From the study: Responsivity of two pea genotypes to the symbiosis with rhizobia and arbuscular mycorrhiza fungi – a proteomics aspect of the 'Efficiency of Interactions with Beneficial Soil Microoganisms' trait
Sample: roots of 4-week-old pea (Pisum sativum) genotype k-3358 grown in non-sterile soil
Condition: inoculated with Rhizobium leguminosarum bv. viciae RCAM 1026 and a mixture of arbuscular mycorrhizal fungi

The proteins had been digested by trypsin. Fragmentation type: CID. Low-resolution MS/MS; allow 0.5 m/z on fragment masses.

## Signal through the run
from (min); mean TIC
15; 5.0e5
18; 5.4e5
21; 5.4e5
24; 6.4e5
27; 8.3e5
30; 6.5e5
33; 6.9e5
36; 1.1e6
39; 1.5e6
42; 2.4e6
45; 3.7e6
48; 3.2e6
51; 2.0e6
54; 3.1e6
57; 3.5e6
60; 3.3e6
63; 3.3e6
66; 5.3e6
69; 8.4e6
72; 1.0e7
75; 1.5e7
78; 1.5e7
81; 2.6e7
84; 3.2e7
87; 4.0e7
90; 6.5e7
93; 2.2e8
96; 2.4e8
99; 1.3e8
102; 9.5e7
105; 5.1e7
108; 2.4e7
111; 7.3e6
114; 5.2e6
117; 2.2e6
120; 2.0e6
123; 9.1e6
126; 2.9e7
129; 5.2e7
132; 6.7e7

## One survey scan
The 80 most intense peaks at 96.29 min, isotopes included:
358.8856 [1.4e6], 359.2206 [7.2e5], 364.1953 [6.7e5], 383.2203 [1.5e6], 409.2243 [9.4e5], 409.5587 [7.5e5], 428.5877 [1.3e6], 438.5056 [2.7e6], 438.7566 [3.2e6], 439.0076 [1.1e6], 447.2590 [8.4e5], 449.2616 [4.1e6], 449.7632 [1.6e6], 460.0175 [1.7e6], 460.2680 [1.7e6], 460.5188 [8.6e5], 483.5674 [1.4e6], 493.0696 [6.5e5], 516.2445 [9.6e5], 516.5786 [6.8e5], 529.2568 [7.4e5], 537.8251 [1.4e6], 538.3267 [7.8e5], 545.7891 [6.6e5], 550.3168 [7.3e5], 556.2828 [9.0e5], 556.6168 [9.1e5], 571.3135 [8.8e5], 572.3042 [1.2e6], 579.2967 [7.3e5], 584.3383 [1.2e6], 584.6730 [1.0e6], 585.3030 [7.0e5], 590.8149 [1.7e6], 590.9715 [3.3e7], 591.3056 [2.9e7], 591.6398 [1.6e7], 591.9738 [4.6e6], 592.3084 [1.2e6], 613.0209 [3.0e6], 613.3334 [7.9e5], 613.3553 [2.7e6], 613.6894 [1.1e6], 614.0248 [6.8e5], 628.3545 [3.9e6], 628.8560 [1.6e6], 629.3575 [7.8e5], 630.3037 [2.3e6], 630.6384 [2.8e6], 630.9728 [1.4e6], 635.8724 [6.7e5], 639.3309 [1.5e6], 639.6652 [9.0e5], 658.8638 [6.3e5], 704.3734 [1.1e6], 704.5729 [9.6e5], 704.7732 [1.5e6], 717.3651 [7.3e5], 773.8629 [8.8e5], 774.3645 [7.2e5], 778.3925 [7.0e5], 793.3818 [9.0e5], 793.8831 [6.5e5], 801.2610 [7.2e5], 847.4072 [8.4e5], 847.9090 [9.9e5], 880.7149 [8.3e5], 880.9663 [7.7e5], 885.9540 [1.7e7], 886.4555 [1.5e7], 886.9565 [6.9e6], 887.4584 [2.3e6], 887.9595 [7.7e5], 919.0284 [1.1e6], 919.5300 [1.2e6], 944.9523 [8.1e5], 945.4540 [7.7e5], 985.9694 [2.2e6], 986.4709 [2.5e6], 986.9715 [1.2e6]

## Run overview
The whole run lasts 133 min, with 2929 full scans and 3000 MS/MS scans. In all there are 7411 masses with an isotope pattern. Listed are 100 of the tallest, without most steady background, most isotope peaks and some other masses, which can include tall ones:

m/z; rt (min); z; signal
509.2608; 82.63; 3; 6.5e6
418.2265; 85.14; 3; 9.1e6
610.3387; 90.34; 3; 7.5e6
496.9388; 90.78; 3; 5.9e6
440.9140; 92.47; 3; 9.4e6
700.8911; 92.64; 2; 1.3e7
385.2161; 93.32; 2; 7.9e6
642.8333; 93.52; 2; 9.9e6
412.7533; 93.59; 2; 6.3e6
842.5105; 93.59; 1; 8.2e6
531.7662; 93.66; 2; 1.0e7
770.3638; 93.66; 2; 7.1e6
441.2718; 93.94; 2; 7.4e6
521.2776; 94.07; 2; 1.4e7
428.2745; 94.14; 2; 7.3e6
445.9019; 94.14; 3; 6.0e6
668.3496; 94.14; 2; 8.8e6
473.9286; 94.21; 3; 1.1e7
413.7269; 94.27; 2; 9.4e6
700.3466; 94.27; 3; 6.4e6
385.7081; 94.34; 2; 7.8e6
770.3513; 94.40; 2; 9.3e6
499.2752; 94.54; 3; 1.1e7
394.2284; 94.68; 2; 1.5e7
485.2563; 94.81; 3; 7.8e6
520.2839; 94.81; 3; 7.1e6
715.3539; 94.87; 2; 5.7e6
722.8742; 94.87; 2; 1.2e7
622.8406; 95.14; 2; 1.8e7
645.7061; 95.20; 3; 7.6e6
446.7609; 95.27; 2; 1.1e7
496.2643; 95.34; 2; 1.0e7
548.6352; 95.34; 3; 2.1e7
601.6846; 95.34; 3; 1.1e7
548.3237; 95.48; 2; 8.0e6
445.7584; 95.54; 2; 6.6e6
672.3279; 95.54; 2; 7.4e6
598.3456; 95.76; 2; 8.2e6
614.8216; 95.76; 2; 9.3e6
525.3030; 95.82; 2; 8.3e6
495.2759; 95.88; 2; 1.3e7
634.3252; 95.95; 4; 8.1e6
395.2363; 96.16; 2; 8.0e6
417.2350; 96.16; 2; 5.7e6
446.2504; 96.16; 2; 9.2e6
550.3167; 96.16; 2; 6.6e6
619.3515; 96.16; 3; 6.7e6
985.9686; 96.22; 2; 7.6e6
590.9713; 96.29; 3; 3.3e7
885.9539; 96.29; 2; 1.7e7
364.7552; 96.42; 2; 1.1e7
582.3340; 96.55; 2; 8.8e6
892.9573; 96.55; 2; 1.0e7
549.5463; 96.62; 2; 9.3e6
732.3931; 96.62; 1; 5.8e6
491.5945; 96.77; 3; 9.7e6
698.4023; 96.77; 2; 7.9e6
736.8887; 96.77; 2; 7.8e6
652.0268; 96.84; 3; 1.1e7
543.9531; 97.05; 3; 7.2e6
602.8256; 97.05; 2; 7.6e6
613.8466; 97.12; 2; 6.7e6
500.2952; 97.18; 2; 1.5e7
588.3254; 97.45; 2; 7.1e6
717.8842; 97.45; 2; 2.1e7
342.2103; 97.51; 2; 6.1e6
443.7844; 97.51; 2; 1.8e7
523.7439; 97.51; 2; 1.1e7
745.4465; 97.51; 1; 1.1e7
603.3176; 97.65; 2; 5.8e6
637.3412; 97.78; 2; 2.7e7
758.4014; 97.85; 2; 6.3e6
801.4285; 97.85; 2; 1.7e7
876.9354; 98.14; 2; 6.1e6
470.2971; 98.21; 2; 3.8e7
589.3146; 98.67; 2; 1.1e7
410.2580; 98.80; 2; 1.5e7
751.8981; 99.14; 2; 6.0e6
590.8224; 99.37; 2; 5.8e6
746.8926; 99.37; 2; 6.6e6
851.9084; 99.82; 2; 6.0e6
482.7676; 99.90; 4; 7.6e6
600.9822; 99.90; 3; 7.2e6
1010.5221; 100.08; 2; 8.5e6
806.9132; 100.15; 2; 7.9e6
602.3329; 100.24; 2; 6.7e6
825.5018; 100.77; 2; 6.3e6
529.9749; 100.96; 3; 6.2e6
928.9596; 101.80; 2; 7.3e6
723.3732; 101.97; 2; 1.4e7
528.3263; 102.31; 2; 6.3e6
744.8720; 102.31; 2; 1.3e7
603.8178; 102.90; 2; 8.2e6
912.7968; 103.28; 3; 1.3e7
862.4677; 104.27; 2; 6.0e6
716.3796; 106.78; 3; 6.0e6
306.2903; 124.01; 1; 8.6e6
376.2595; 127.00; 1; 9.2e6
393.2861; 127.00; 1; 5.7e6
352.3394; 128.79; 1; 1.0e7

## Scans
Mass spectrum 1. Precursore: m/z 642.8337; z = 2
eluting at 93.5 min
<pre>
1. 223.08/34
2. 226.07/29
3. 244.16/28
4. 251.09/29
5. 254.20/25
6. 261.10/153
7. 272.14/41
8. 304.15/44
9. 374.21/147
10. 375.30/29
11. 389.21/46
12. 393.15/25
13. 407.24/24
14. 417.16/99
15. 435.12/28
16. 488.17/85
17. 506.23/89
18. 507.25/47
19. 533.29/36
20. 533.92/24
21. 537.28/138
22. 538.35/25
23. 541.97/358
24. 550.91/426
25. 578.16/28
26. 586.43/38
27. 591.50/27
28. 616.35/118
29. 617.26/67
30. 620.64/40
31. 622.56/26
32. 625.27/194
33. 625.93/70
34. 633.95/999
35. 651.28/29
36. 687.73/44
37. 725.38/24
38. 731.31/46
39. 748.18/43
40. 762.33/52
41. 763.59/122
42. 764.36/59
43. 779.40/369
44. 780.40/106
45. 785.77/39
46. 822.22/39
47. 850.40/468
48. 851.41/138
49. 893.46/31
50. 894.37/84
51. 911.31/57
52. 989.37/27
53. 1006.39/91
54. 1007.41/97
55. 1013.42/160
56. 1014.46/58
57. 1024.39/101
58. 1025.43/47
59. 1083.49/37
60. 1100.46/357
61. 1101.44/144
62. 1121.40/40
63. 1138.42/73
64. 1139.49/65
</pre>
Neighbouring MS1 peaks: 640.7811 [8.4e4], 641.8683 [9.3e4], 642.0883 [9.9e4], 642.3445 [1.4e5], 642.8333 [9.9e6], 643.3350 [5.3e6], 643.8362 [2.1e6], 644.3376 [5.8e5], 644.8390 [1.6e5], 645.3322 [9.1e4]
Ions assigned:
261.10,y2
374.21,y3
537.28,y4
651.28,y5
779.40,y6
850.40,y7
1013.42,y8
1100.46,y9
550.91,y9²⁺
586.43,y10²⁺
272.14,b3
435.12,b4
506.23,b5
748.18,b7
911.31,b8
1024.39,b9
1138.42,b10
762.33,y6-NH3
1083.49,y9-NH3
541.97,y9-H2O²⁺
254.20,b3-H2O
417.16,b4-H2O
488.17,b5-H2O
616.35,b6-H2O
731.31,b7-NH3
893.46,b8-H2O
894.37,b8-NH3
1006.39,b9-H2O
1007.41,b9-NH3
1121.40,b10-NH3
407.24,a4
633.95,parent-H2O²⁺
375.30,y3+i
538.35,y4+i
780.40,y6+i
851.41,y7+i
1014.46,y8+i
1025.43,b9+i
1101.44,y9+i
1139.49,b10+i
Interpretation: LASYAQNYINK
Match confidence: very strong, 99%
Competing matches: none in contention

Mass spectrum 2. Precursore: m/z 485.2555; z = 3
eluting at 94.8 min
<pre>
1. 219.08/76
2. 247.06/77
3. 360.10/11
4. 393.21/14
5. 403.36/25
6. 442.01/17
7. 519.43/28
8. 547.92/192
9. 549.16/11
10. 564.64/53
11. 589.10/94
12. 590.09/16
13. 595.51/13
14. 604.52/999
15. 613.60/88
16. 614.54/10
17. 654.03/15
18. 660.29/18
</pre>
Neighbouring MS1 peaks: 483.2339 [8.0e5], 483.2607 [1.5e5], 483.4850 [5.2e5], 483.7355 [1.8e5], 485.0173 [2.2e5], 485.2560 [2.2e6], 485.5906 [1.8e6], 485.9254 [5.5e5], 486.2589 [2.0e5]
Ions assigned:
519.43,y11²⁺
547.92,y12²⁺
604.52,y13²⁺
403.36,y13³⁺
247.06,b2
219.08,a2
Interpretation: FVIGGPHGDAGLTGR
Match confidence: strong, 90%
Competing matches: none in contention

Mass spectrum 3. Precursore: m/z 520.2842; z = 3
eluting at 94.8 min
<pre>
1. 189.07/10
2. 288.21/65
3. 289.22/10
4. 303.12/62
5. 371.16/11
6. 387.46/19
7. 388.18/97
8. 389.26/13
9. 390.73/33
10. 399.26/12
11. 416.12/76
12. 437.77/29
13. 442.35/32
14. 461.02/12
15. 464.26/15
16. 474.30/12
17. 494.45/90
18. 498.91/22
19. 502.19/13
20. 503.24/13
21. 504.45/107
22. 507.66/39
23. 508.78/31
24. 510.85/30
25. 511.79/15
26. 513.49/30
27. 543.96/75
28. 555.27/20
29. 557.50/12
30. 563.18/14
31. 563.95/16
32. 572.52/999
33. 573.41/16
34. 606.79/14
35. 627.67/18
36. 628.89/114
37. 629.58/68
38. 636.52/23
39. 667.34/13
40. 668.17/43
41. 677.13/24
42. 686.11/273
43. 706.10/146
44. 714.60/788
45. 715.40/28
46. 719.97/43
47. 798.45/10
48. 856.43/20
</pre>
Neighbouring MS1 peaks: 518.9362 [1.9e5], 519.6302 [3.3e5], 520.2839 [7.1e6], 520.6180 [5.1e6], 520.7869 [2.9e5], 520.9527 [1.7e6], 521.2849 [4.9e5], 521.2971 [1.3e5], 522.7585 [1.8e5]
Ions assigned:
288.21,y2
437.77,y8²⁺
494.45,y9²⁺
572.52,y11²⁺
628.89,y12²⁺
686.11,y13²⁺
714.60,y14²⁺
303.12,b3
416.12,b4
636.52,b13²⁺
856.43,y8-H2O
388.18,a4
Interpretation: MGNIGVLTGNKGEIR
Match confidence: very strong, 99%
Competing matches: none in contention

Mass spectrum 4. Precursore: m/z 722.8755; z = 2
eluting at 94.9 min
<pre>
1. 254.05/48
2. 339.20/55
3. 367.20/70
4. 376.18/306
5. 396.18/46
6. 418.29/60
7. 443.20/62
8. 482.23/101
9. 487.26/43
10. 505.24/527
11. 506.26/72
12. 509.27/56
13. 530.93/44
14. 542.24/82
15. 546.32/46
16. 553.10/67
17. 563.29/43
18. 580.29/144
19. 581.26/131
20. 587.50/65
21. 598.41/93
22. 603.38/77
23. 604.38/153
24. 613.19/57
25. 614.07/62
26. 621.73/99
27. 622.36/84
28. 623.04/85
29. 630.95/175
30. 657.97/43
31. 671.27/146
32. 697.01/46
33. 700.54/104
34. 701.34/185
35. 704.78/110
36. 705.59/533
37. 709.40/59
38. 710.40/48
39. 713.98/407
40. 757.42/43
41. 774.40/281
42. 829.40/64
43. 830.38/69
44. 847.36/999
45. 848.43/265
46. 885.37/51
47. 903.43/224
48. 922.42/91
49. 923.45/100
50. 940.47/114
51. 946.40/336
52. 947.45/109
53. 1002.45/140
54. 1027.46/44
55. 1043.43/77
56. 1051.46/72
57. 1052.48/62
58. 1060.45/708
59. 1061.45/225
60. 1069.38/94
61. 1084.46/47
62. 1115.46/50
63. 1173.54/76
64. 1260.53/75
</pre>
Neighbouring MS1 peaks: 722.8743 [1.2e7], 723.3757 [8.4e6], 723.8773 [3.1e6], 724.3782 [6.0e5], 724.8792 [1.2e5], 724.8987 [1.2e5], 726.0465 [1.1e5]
Ions assigned:
376.18,y3
505.24,y4
604.38,y5
847.36,y7
946.40,y8
1060.45,y9
530.93,y9²⁺
1173.54,y10
587.50,y10²⁺
1260.53,y11
630.95,y11²⁺
598.41,b6
940.47,b9
1069.38,b10
487.26,y4-H2O
701.34,y6-NH3
829.40,y7-H2O
830.38,y7-NH3
1043.43,y9-NH3
621.73,y11-H2O²⁺
254.05,b3-H2O
367.20,b4-H2O
482.23,b5-NH3
580.29,b6-H2O
709.40,b7-H2O
922.42,b9-H2O
923.45,b9-NH3
1051.46,b10-H2O
713.98,parent-H2O²⁺
506.26,y4+i
848.43,y7+i
947.45,y8+i
1061.45,y9+i
Interpretation: LASINVENVESNR
Match confidence: very strong, 99%
Competing matches: none in contention

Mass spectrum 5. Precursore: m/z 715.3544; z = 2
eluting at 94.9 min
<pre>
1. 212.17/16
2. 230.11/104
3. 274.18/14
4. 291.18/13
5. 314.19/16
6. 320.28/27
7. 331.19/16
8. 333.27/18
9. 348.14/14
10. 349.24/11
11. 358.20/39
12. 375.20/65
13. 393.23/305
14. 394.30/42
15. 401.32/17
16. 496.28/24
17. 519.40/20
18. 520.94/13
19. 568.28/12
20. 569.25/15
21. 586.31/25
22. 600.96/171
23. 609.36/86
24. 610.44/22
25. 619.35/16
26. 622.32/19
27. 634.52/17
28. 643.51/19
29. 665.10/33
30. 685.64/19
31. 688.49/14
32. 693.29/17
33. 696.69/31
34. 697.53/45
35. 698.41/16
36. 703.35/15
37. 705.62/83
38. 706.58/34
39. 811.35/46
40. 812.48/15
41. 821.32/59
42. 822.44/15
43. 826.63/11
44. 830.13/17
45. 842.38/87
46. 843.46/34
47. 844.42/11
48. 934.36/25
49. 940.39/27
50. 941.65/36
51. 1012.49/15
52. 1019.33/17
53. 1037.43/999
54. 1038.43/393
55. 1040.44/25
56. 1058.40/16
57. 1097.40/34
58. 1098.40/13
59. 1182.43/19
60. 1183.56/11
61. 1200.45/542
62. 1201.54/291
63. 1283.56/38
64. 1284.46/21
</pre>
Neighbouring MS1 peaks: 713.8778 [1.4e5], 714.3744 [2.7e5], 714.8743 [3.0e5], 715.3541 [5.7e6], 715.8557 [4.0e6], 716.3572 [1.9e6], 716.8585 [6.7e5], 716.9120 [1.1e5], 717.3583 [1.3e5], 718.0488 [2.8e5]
Ions assigned:
496.28,y3
609.36,y4
811.35,y6
940.39,y7
1037.43,y8
519.40,y8²⁺
1200.45,y9
600.96,y9²⁺
230.11,b2
393.23,b3
821.32,b7
934.36,b8
1097.40,b9
1283.56,b10
375.20,b3-H2O
394.30,b3+i
610.44,y4+i
812.48,y6+i
822.44,b7+i
1038.43,y8+i
1098.40,b9+i
1201.54,y9+i
1284.46,b10+i
Interpretation: TKYPESDIYWK
Match confidence: very strong, 99%
Competing matches: none in contention

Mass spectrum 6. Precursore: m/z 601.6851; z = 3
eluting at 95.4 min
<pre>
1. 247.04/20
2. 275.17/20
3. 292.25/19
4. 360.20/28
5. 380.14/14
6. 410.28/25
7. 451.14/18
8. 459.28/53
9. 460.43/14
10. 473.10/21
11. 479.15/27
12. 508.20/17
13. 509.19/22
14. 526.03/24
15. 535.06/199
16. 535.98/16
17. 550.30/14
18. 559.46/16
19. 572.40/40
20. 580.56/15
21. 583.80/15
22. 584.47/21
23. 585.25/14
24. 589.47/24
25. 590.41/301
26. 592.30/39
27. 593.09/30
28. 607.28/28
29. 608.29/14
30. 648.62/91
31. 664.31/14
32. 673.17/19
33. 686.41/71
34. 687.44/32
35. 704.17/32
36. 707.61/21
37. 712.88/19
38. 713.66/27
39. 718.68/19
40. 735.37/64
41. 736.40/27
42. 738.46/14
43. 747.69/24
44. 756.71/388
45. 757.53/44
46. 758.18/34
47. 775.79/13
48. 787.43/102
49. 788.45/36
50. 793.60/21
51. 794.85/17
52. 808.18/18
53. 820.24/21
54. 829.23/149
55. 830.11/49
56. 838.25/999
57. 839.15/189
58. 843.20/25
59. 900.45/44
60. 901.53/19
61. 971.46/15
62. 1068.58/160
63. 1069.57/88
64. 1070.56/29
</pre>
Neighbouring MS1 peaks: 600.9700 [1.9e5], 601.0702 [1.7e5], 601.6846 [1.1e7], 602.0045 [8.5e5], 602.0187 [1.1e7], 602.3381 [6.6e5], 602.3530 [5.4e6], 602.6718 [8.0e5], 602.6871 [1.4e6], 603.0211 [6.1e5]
Ions assigned:
360.20,y4
459.28,y5
572.40,y6
686.41,y7
787.43,y8
900.45,y9
1068.58,y11
535.06,y11²⁺
648.62,y13²⁺
756.71,y15²⁺
838.25,y16²⁺
607.28,b5
735.37,b6
793.60,b15²⁺
275.17,b2-NH3
829.23,b16²⁺ or y16-H2O²⁺
460.43,y5+i
608.29,b5+i
687.44,y7+i
736.40,b6+i
788.45,y8+i
901.53,y9+i
1069.57,y11+i
Interpretation: KYSEVKPALTNLVAAAK
Match confidence: very strong, 99%
Competing matches: none in contention

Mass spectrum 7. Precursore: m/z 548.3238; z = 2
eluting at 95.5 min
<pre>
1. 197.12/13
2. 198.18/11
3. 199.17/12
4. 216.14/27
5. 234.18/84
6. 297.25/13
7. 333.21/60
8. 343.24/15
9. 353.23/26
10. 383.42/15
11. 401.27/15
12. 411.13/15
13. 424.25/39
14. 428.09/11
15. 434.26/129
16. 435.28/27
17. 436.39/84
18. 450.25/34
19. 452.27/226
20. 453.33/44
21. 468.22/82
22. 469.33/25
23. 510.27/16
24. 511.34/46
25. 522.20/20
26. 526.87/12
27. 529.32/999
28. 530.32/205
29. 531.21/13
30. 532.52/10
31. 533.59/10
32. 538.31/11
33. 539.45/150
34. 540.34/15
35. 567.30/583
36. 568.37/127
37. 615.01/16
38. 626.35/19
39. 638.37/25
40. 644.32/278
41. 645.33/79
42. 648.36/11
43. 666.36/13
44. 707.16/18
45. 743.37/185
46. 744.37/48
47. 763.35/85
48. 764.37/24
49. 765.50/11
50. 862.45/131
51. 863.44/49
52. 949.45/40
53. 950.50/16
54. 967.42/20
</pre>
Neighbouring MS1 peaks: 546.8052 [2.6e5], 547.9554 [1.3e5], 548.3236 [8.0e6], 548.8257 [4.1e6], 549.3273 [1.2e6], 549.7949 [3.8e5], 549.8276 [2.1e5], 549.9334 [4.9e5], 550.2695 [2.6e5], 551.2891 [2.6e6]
Ions assigned:
234.18,y2
333.21,y3
529.32,y5
644.32,y6
743.37,y7
436.39,y8²⁺
353.23,b3
452.27,b4
567.30,b5
763.35,b7
862.45,b8
949.45,b9
216.14,y2-H2O
511.34,y5-H2O
434.26,b4-H2O
424.25,a4
539.45,parent-H2O²⁺
453.33,b4+i
530.32,y5+i
568.37,b5+i
645.33,y6+i
744.37,y7+i
764.37,b7+i
863.44,b8+i
950.50,b9+i
Interpretation: (pyro)-QLKVDPVVSK
Match confidence: very strong, 99%
Competing matches: none in contention

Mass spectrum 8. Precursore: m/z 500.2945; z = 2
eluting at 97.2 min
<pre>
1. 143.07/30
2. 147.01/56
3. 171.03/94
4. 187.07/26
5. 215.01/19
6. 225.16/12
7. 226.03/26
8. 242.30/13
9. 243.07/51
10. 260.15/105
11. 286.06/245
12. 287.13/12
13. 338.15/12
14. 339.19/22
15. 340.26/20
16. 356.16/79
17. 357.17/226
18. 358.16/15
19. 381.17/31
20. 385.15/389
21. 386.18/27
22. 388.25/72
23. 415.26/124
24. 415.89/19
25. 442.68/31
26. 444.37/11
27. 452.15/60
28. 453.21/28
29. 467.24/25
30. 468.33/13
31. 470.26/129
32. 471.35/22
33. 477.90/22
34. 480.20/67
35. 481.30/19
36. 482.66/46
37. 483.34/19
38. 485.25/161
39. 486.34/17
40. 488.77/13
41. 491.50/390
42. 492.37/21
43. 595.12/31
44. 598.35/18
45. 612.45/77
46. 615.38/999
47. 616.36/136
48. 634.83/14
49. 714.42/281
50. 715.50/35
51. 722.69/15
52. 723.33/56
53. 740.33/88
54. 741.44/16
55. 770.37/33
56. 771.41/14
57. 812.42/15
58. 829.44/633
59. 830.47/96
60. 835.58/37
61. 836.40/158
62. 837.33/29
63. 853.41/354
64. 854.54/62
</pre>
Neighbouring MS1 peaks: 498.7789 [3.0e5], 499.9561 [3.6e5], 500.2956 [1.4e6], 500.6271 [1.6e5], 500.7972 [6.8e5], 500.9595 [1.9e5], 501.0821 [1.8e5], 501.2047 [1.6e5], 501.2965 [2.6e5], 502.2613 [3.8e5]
Ions assigned:
147.01,y1
260.15,y2
388.25,y3
615.38,y5
714.42,y6
829.44,y7
415.26,y7²⁺
171.03,b2
286.06,b3
385.15,b4
740.33,b7
853.41,b8
485.25,y4-NH3
480.20,b5-H2O
723.33,b7-NH3
836.40,b8-NH3
143.07,a2
357.17,a4
470.26,a5
491.50,parent-H2O²⁺
386.18,b4+i
481.30,b5-H2O+i
486.34,y4-NH3+i
616.36,y5+i
715.50,y6+i
741.44,b7+i
830.47,y7+i
837.33,b8-NH3+i
854.54,b8+i
Interpretation: GLDVINQIK
Match confidence: very strong, 99%
Competing matches: none in contention

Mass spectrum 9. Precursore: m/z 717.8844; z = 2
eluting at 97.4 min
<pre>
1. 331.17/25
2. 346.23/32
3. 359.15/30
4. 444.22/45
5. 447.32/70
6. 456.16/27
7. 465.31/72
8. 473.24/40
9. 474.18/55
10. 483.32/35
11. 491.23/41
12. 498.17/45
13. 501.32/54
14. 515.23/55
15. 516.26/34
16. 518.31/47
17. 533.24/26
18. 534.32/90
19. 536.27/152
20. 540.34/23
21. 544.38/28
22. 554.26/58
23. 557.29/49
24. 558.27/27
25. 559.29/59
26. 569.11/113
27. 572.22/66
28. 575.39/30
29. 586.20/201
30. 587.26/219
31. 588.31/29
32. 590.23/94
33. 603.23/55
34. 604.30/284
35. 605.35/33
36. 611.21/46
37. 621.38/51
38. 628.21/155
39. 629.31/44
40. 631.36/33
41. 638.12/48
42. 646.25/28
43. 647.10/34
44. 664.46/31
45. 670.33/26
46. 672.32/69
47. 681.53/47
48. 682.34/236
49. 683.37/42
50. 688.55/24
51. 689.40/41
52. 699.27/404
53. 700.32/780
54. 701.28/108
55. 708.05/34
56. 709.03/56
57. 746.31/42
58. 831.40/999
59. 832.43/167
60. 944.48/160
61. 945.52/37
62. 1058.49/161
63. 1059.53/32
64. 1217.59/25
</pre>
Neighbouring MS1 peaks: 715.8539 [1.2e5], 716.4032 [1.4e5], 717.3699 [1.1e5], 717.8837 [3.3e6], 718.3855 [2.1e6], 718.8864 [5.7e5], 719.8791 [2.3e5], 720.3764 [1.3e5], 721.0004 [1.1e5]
Ions assigned:
346.23,y4
447.32,y5
534.32,y6
621.38,y7
831.40,y9
944.48,y10
1058.49,y11
682.34,y14²⁺
491.23,b5
604.30,b6
1217.59,b13
359.15,b4-H2O
474.18,b5-NH3
586.20,b6-H2O
587.26,b6-NH3
699.27,b7-H2O
689.40,a7
700.32,b7-NH3 or y8-H2O
588.31,b6-NH3+i
605.35,b6+i
832.43,y9+i
945.52,y10+i
1059.53,y11+i
Interpretation: AASFNIIPSSTGAAK
Match confidence: very strong, 98%
Competing matches: none in contention

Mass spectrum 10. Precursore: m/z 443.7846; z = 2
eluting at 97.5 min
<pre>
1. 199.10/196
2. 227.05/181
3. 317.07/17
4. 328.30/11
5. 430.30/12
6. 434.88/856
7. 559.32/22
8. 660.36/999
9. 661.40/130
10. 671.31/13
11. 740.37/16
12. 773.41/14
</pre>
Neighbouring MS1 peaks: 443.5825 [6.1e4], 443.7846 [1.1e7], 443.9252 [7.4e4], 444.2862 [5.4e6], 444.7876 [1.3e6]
Ions assigned:
430.30,y4
559.32,y5
660.36,y6
227.05,b2
740.37,b7
199.10,a2
434.88,parent-H2O²⁺
661.40,y6+i
Interpretation: LITELGIK
Match confidence: strong, 85%
Competing matches: IITELGIK - very weak, 15%
I/L variants: identical fragment masses.

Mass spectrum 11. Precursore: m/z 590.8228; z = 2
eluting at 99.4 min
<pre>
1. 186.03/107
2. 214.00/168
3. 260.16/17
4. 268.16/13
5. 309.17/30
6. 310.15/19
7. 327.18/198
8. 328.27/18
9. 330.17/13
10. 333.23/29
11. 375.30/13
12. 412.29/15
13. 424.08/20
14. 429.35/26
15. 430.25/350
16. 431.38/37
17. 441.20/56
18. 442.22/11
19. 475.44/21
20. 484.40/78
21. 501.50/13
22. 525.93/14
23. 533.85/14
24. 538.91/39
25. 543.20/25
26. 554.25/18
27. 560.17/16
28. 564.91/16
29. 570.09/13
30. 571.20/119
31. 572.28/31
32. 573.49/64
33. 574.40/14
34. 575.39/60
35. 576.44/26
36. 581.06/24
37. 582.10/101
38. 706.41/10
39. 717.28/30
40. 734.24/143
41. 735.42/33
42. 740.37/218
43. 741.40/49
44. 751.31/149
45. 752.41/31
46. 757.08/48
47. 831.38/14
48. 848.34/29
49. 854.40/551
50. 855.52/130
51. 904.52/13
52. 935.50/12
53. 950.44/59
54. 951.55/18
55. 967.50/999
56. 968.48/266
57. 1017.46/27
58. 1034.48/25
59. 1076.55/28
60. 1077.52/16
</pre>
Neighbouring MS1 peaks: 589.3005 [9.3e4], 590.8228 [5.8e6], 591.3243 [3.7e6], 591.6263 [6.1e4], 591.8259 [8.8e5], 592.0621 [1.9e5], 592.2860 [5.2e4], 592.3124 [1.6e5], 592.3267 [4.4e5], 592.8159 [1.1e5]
Ions assigned:
333.23,y3
430.25,y4
740.37,y6
854.40,y7
967.50,y8
484.40,y8²⁺
214.00,b2
327.18,b3
441.20,b4
751.31,b6
848.34,b7
1034.48,b9
575.39,y5-H2O
950.44,y8-NH3
309.17,b3-H2O
424.08,b4-NH3
571.20,b5-NH3
734.24,b6-NH3
1017.46,b9-NH3
186.03,a2
582.10,parent-H2O²⁺
431.38,y4+i
442.22,b4+i
572.28,b5-NH3+i
576.44,y5-H2O+i
735.42,b6-NH3+i
741.40,y6+i
752.41,b6+i
855.52,y7+i
951.55,y8-NH3+i
968.48,y8+i
Interpretation: NVLNFYPSVK
Match confidence: very strong, 99%
Competing matches: none in contention

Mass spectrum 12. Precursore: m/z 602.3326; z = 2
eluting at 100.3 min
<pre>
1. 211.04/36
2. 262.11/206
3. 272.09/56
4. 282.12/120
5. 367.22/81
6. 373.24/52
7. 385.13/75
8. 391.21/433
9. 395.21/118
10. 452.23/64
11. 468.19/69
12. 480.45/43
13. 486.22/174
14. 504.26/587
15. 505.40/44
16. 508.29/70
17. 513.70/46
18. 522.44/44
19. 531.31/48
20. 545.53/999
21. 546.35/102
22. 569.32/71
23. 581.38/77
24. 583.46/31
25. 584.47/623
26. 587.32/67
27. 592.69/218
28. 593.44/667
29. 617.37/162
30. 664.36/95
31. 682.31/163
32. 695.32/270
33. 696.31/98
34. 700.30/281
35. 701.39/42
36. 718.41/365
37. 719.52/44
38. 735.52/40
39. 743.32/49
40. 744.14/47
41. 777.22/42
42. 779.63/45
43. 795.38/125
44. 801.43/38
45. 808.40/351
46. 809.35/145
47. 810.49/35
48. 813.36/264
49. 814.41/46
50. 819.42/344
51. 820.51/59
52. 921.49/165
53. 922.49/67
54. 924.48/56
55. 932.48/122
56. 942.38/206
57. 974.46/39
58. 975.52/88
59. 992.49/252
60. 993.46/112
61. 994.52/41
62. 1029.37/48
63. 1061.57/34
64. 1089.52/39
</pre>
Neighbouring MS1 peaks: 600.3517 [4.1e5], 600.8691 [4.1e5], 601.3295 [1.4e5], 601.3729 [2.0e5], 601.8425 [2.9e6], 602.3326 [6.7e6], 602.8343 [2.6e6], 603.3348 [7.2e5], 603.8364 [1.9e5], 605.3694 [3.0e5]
Ions assigned:
262.11,y2
391.21,y3
504.26,y4
617.37,y5
718.41,y6
819.42,y7
932.48,y8
1061.57,y9
531.31,y9²⁺
272.09,b3
385.13,b4
486.22,b5
587.32,b6
700.30,b7
813.36,b8
942.38,b9
1029.37,b10
373.24,y3-H2O
801.43,y7-H2O
367.22,b4-H2O
468.19,b5-H2O
569.32,b6-H2O
682.31,b7-H2O
795.38,b8-H2O
924.48,b9-H2O
593.44,parent-H2O²⁺
505.40,y4+i
719.52,y6+i
814.41,b8+i
820.51,y7+i
Interpretation: AAELTTLLESR
Match confidence: very strong, 99%
Competing matches: none in contention

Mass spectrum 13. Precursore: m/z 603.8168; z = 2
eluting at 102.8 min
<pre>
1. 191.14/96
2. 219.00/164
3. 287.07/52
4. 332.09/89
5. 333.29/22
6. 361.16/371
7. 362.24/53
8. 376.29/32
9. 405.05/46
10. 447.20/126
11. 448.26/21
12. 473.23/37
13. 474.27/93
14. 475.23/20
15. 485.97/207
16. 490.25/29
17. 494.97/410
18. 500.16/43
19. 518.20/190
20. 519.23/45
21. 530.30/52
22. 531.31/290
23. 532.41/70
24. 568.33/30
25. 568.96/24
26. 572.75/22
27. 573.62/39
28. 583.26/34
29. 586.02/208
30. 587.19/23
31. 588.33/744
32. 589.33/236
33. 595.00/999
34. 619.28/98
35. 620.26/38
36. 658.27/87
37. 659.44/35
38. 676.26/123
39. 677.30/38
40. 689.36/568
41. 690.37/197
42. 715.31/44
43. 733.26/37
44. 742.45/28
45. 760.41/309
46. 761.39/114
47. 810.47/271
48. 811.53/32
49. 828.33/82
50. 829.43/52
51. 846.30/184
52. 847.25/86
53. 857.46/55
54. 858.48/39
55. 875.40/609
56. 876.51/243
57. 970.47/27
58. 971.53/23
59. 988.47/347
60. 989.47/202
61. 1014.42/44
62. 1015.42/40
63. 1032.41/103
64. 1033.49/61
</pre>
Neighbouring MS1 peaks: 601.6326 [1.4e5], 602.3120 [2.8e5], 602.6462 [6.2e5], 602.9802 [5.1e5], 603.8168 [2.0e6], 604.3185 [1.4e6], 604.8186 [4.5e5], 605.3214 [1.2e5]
Ions assigned:
361.16,y2
474.27,y3
531.31,y4
588.33,y5
689.36,y6
760.41,y7
875.40,y8
988.47,y9
494.97,y9²⁺
568.33,y10²⁺
219.00,b2
332.09,b3
447.20,b4
518.20,b5
619.28,b6
676.26,b7
733.26,b8
846.30,b9
1032.41,b10
742.45,y7-H2O
857.46,y8-H2O
970.47,y9-H2O
485.97,y9-H2O²⁺
500.16,b5-H2O
658.27,b7-H2O
715.31,b8-H2O
828.33,b9-H2O
1014.42,b10-H2O
191.14,a2
490.25,a5
595.00,parent-H2O²⁺
362.24,y2+i
448.26,b4+i
475.23,y3+i
519.23,b5+i
532.41,y4+i
589.33,y5+i
620.26,b6+i
659.44,b7-H2O+i
677.30,b7+i
690.37,y6+i
761.39,y7+i
829.43,b9-H2O+i
847.25,b9+i
858.48,y8-H2O+i
876.51,y8+i
989.47,y9+i
1033.49,b10+i
Interpretation: AFLDATGGLWR
Match confidence: very strong, 99%
Competing matches: none in contention

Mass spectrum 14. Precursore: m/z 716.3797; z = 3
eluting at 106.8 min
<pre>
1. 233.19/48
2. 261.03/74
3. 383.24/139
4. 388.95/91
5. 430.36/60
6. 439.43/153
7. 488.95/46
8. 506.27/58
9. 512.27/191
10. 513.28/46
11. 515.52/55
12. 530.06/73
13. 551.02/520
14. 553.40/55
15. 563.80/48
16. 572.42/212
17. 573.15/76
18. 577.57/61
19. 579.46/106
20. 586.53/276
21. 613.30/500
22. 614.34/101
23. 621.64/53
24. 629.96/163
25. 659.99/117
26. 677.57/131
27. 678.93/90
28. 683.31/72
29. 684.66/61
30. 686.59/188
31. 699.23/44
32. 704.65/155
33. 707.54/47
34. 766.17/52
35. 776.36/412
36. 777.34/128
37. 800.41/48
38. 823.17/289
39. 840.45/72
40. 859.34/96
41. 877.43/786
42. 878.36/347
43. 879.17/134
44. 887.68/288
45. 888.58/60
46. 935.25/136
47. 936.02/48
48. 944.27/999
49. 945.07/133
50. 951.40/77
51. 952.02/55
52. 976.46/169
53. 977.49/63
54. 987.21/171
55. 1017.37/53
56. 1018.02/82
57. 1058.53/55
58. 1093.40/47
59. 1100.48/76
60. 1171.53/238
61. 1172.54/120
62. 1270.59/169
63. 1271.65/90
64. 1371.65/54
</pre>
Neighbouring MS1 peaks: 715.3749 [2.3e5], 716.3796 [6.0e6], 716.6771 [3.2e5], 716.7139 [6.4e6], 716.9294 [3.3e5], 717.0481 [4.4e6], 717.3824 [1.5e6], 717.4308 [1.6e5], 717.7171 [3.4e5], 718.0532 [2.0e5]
Ions assigned:
383.24,y3
512.27,y4
613.30,y5
776.36,y6
388.95,y6²⁺
877.43,y7
439.43,y7²⁺
976.46,y8
488.95,y8²⁺
659.99,y11²⁺
766.17,y13²⁺
823.17,y14²⁺
887.68,y15²⁺
944.27,y16²⁺
629.96,y16³⁺
1018.02,y17²⁺
678.93,y17³⁺
261.03,b2
1100.48,b9
551.02,b9²⁺
1171.53,b10
586.53,b10²⁺
1270.59,b11
1371.65,b12
686.59,b12²⁺
951.40,b16²⁺
987.21,b17²⁺
859.34,y7-H2O
707.54,y12-H2O²⁺
677.57,b12-H2O²⁺
233.19,a2
513.28,y4+i
614.34,y5+i
777.34,y6+i
878.36,y7+i
977.49,y8+i
1172.54,b10+i
1271.65,b11+i
Interpretation: IFLENVIRDAVTYTEHAR
Match confidence: very strong, 99%
Competing matches: none in contention

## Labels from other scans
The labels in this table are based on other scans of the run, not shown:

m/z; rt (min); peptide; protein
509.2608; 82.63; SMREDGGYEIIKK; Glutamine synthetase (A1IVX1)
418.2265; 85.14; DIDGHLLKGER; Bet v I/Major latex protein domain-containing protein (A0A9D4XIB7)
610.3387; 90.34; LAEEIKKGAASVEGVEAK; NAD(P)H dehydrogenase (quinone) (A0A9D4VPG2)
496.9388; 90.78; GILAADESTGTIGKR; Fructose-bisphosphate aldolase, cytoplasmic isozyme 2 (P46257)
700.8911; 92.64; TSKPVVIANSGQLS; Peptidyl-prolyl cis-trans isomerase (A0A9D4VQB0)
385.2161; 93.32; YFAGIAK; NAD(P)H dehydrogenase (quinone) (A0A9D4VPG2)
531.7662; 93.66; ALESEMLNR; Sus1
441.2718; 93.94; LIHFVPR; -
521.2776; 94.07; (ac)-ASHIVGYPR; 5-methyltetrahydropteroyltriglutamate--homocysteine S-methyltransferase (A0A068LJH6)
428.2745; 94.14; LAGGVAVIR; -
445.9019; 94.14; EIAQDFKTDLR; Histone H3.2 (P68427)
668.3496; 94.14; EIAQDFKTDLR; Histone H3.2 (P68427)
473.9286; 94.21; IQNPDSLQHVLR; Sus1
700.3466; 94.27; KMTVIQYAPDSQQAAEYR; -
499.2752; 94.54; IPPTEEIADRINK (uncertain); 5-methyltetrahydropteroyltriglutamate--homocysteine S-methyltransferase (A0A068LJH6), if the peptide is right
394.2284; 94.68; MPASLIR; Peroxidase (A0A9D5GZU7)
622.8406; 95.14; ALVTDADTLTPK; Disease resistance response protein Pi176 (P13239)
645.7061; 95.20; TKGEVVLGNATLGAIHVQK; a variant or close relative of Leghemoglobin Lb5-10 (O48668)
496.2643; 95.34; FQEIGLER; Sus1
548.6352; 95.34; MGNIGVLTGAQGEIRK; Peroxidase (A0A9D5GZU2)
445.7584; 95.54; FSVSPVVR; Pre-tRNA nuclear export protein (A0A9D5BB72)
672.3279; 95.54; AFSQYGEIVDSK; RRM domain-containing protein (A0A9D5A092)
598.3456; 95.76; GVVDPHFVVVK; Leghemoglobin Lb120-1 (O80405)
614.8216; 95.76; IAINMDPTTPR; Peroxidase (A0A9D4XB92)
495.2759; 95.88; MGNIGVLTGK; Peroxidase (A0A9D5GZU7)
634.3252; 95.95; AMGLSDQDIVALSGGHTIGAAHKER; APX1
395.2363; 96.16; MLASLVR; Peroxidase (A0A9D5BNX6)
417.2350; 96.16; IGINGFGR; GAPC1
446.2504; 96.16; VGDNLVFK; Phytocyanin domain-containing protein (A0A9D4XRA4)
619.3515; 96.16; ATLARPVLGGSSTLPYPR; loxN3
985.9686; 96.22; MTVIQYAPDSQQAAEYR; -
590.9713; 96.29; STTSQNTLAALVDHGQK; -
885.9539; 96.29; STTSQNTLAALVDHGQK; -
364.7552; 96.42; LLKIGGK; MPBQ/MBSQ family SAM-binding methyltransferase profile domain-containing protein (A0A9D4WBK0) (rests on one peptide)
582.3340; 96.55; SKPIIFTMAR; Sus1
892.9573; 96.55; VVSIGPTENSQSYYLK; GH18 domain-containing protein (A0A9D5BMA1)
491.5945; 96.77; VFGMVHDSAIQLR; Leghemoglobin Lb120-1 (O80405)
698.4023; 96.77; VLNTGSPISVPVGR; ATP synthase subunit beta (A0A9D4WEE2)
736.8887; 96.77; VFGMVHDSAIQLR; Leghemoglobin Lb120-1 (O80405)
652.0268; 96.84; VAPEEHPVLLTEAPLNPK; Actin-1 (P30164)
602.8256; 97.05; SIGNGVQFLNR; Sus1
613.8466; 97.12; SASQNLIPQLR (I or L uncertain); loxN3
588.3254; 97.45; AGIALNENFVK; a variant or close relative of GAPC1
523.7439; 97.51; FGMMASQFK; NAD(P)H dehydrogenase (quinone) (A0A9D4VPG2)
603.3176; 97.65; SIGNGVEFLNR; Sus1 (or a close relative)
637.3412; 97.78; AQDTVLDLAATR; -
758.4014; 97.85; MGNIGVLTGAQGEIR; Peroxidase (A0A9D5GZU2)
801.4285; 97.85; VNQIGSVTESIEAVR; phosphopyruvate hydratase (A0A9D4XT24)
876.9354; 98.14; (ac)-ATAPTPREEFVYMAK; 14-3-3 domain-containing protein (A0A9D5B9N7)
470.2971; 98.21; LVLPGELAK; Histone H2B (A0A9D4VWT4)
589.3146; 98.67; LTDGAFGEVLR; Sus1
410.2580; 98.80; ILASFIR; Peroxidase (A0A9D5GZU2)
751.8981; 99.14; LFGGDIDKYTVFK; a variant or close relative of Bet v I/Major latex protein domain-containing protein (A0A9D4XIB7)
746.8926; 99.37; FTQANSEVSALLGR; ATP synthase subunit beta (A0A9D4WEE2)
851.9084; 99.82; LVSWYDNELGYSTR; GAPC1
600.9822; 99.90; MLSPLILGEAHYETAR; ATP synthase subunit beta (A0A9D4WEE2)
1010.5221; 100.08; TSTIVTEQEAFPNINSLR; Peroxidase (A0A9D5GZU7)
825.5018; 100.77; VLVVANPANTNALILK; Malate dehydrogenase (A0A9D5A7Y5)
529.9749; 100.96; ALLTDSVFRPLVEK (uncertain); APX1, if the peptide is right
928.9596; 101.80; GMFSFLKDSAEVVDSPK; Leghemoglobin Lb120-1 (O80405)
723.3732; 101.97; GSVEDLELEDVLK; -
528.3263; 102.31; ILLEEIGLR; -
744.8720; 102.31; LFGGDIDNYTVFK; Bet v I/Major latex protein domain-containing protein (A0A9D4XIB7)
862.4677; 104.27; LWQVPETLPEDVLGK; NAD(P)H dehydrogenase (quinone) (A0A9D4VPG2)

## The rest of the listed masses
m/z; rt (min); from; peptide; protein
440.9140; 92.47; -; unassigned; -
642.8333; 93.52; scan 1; LASYAQNYINK; Proteinase B (A0A9D5BMS9)
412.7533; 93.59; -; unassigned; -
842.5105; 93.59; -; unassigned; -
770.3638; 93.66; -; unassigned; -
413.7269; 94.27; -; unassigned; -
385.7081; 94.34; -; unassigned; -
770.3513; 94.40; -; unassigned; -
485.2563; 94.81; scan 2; FVIGGPHGDAGLTGR; SAMS1
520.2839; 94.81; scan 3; MGNIGVLTGNKGEIR; Peroxidase (A0A9D5BNX6)
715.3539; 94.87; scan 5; TKYPESDIYWK; Sus1
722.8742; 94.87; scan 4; LASINVENVESNR; a variant or close relative of Fructose-bisphosphate aldolase, cytoplasmic isozyme 2 (P46257)
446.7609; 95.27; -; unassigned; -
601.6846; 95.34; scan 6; KYSEVKPALTNLVAAAK; 5-methyltetrahydropteroyltriglutamate--homocysteine S-methyltransferase (A0A068LJH6)
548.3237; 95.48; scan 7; (pyro)-QLKVDPVVSK; GH18 domain-containing protein (A0A9D5BMA1)
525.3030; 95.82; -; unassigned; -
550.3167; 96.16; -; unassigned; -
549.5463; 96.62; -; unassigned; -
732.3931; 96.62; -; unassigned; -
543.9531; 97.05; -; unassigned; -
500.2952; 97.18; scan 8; GLDVINQIK; Peroxidase (A0A9D5GZU7)
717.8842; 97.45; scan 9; AASFNIIPSSTGAAK; GAPC1
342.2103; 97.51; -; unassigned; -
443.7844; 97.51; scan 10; LITELGIK; Bet v I/Major latex protein domain-containing protein (A0A9D4XIB7)
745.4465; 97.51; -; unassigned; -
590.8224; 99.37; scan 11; NVLNFYPSVK; Glucan endo-1,3-beta-glucosidase (Q03467)
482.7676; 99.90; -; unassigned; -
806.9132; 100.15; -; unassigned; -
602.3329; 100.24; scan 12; AAELTTLLESR; ATPA
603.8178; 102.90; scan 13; AFLDATGGLWR; NAD(P)H dehydrogenase (quinone) (A0A9D4VPG2)
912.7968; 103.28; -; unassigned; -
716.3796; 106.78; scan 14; IFLENVIRDAVTYTEHAR; Histone H4 (P62788)
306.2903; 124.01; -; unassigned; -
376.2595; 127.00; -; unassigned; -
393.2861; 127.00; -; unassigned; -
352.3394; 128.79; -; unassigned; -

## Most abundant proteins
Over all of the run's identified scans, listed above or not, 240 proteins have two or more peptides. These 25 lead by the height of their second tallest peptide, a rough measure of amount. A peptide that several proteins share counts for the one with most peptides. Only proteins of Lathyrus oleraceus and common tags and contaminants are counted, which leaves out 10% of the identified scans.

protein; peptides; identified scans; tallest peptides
Peroxidase (KIW84_014625, A0A9D5GZU7); 7; 8; 1.5e7 1.5e7 1.3e7
Peroxidase (KIW84_014612, A0A9D5GZU2); 5; 7; 2.1e7 1.5e7 6.3e6
Bet v I/Major latex protein domain-containing protein (KIW84_044650, A0A9D4XIB7); 15; 23; 1.8e7 1.3e7 9.1e6
Glyceraldehyde-3-phosphate dehydrogenase, cytosolic (GAPC1, P34922); 21; 27; 2.1e7 1.2e7 7.5e6
Elongation factor 1-alpha (KIW84_012118, A0A9D5BGT4); 14; 19; 2.7e7 1.2e7 3.9e6
Sucrose synthase (Sus1, Q9T0M9); 47; 68; 1.1e7 1.1e7 1.0e7
5-methyltetrahydropteroyltriglutamate--homocysteine S-methyltransferase (KIW84_032937, A0A068LJH6); 25; 27; 1.4e7 1.1e7 1.1e7
Fructose-bisphosphate aldolase, cytoplasmic isozyme 2 (P46257); 15; 19; 1.2e7 9.4e6 5.9e6
NAD(P)H dehydrogenase (quinone) (KIW84_072770, A0A9D4VPG2); 12; 17; 1.1e7 9.2e6 8.2e6
Histone H3.2 (P68427); 8; 12; 1.4e7 8.8e6 3.3e6
Leghemoglobin Lb120-1 (O80405); 12; 19; 9.7e6 8.5e6 7.3e6
GH18 domain-containing protein (KIW84_014095, A0A9D5BMA1); 14; 16; 1.0e7 8.0e6 2.8e6
ATP synthase subunit beta (KIW84_065960, A0A9D4WEE2); 13; 15; 7.9e6 7.4e6 7.2e6
Peroxidase (KIW84_014619, A0A9D5BNX6); 6; 11; 8.0e6 7.1e6 4.9e6
Lipoxygenase (loxN3, B7Z177); 26; 31; 6.7e6 6.7e6 4.3e6
L-ascorbate peroxidase, cytosolic (APX1, P48534); 10; 16; 8.1e6 6.2e6 5.4e6
14-3-3 domain-containing protein (KIW84_022222, A0A9D5B9N7); 9; 10; 6.7e6 6.1e6 4.2e6
Peptidyl-prolyl cis-trans isomerase (KIW84_074055, A0A9D4VQB0); 8; 16; 1.3e7 5.6e6 3.2e6
ATP synthase subunit alpha, mitochondrial (ATPA, P05493); 14; 15; 6.7e6 5.6e6 4.5e6
Glutamine synthetase (gs, A1IVX1); 11; 20; 6.5e6 5.5e6 4.5e6
Peroxidase (KIW84_042540, A0A9D4XB92); 7; 9; 9.3e6 5.2e6 3.8e6
Mediator of RNA polymerase II transcription subunit 37c (KIW84_031828, A0A9D4XTA7); 13; 16; 4.9e6 4.9e6 4.9e6
Rhicadhesin receptor (GER1, Q9S8P4); 6; 8; 4.9e6 4.9e6 1.5e6
S-adenosylmethionine synthase 1 (SAMS1, P49612); 4; 6; 7.8e6 4.9e6 1.7e6
Proteinase B (KIW84_014330, A0A9D5BMS9); 2; 4; 9.9e6 4.9e6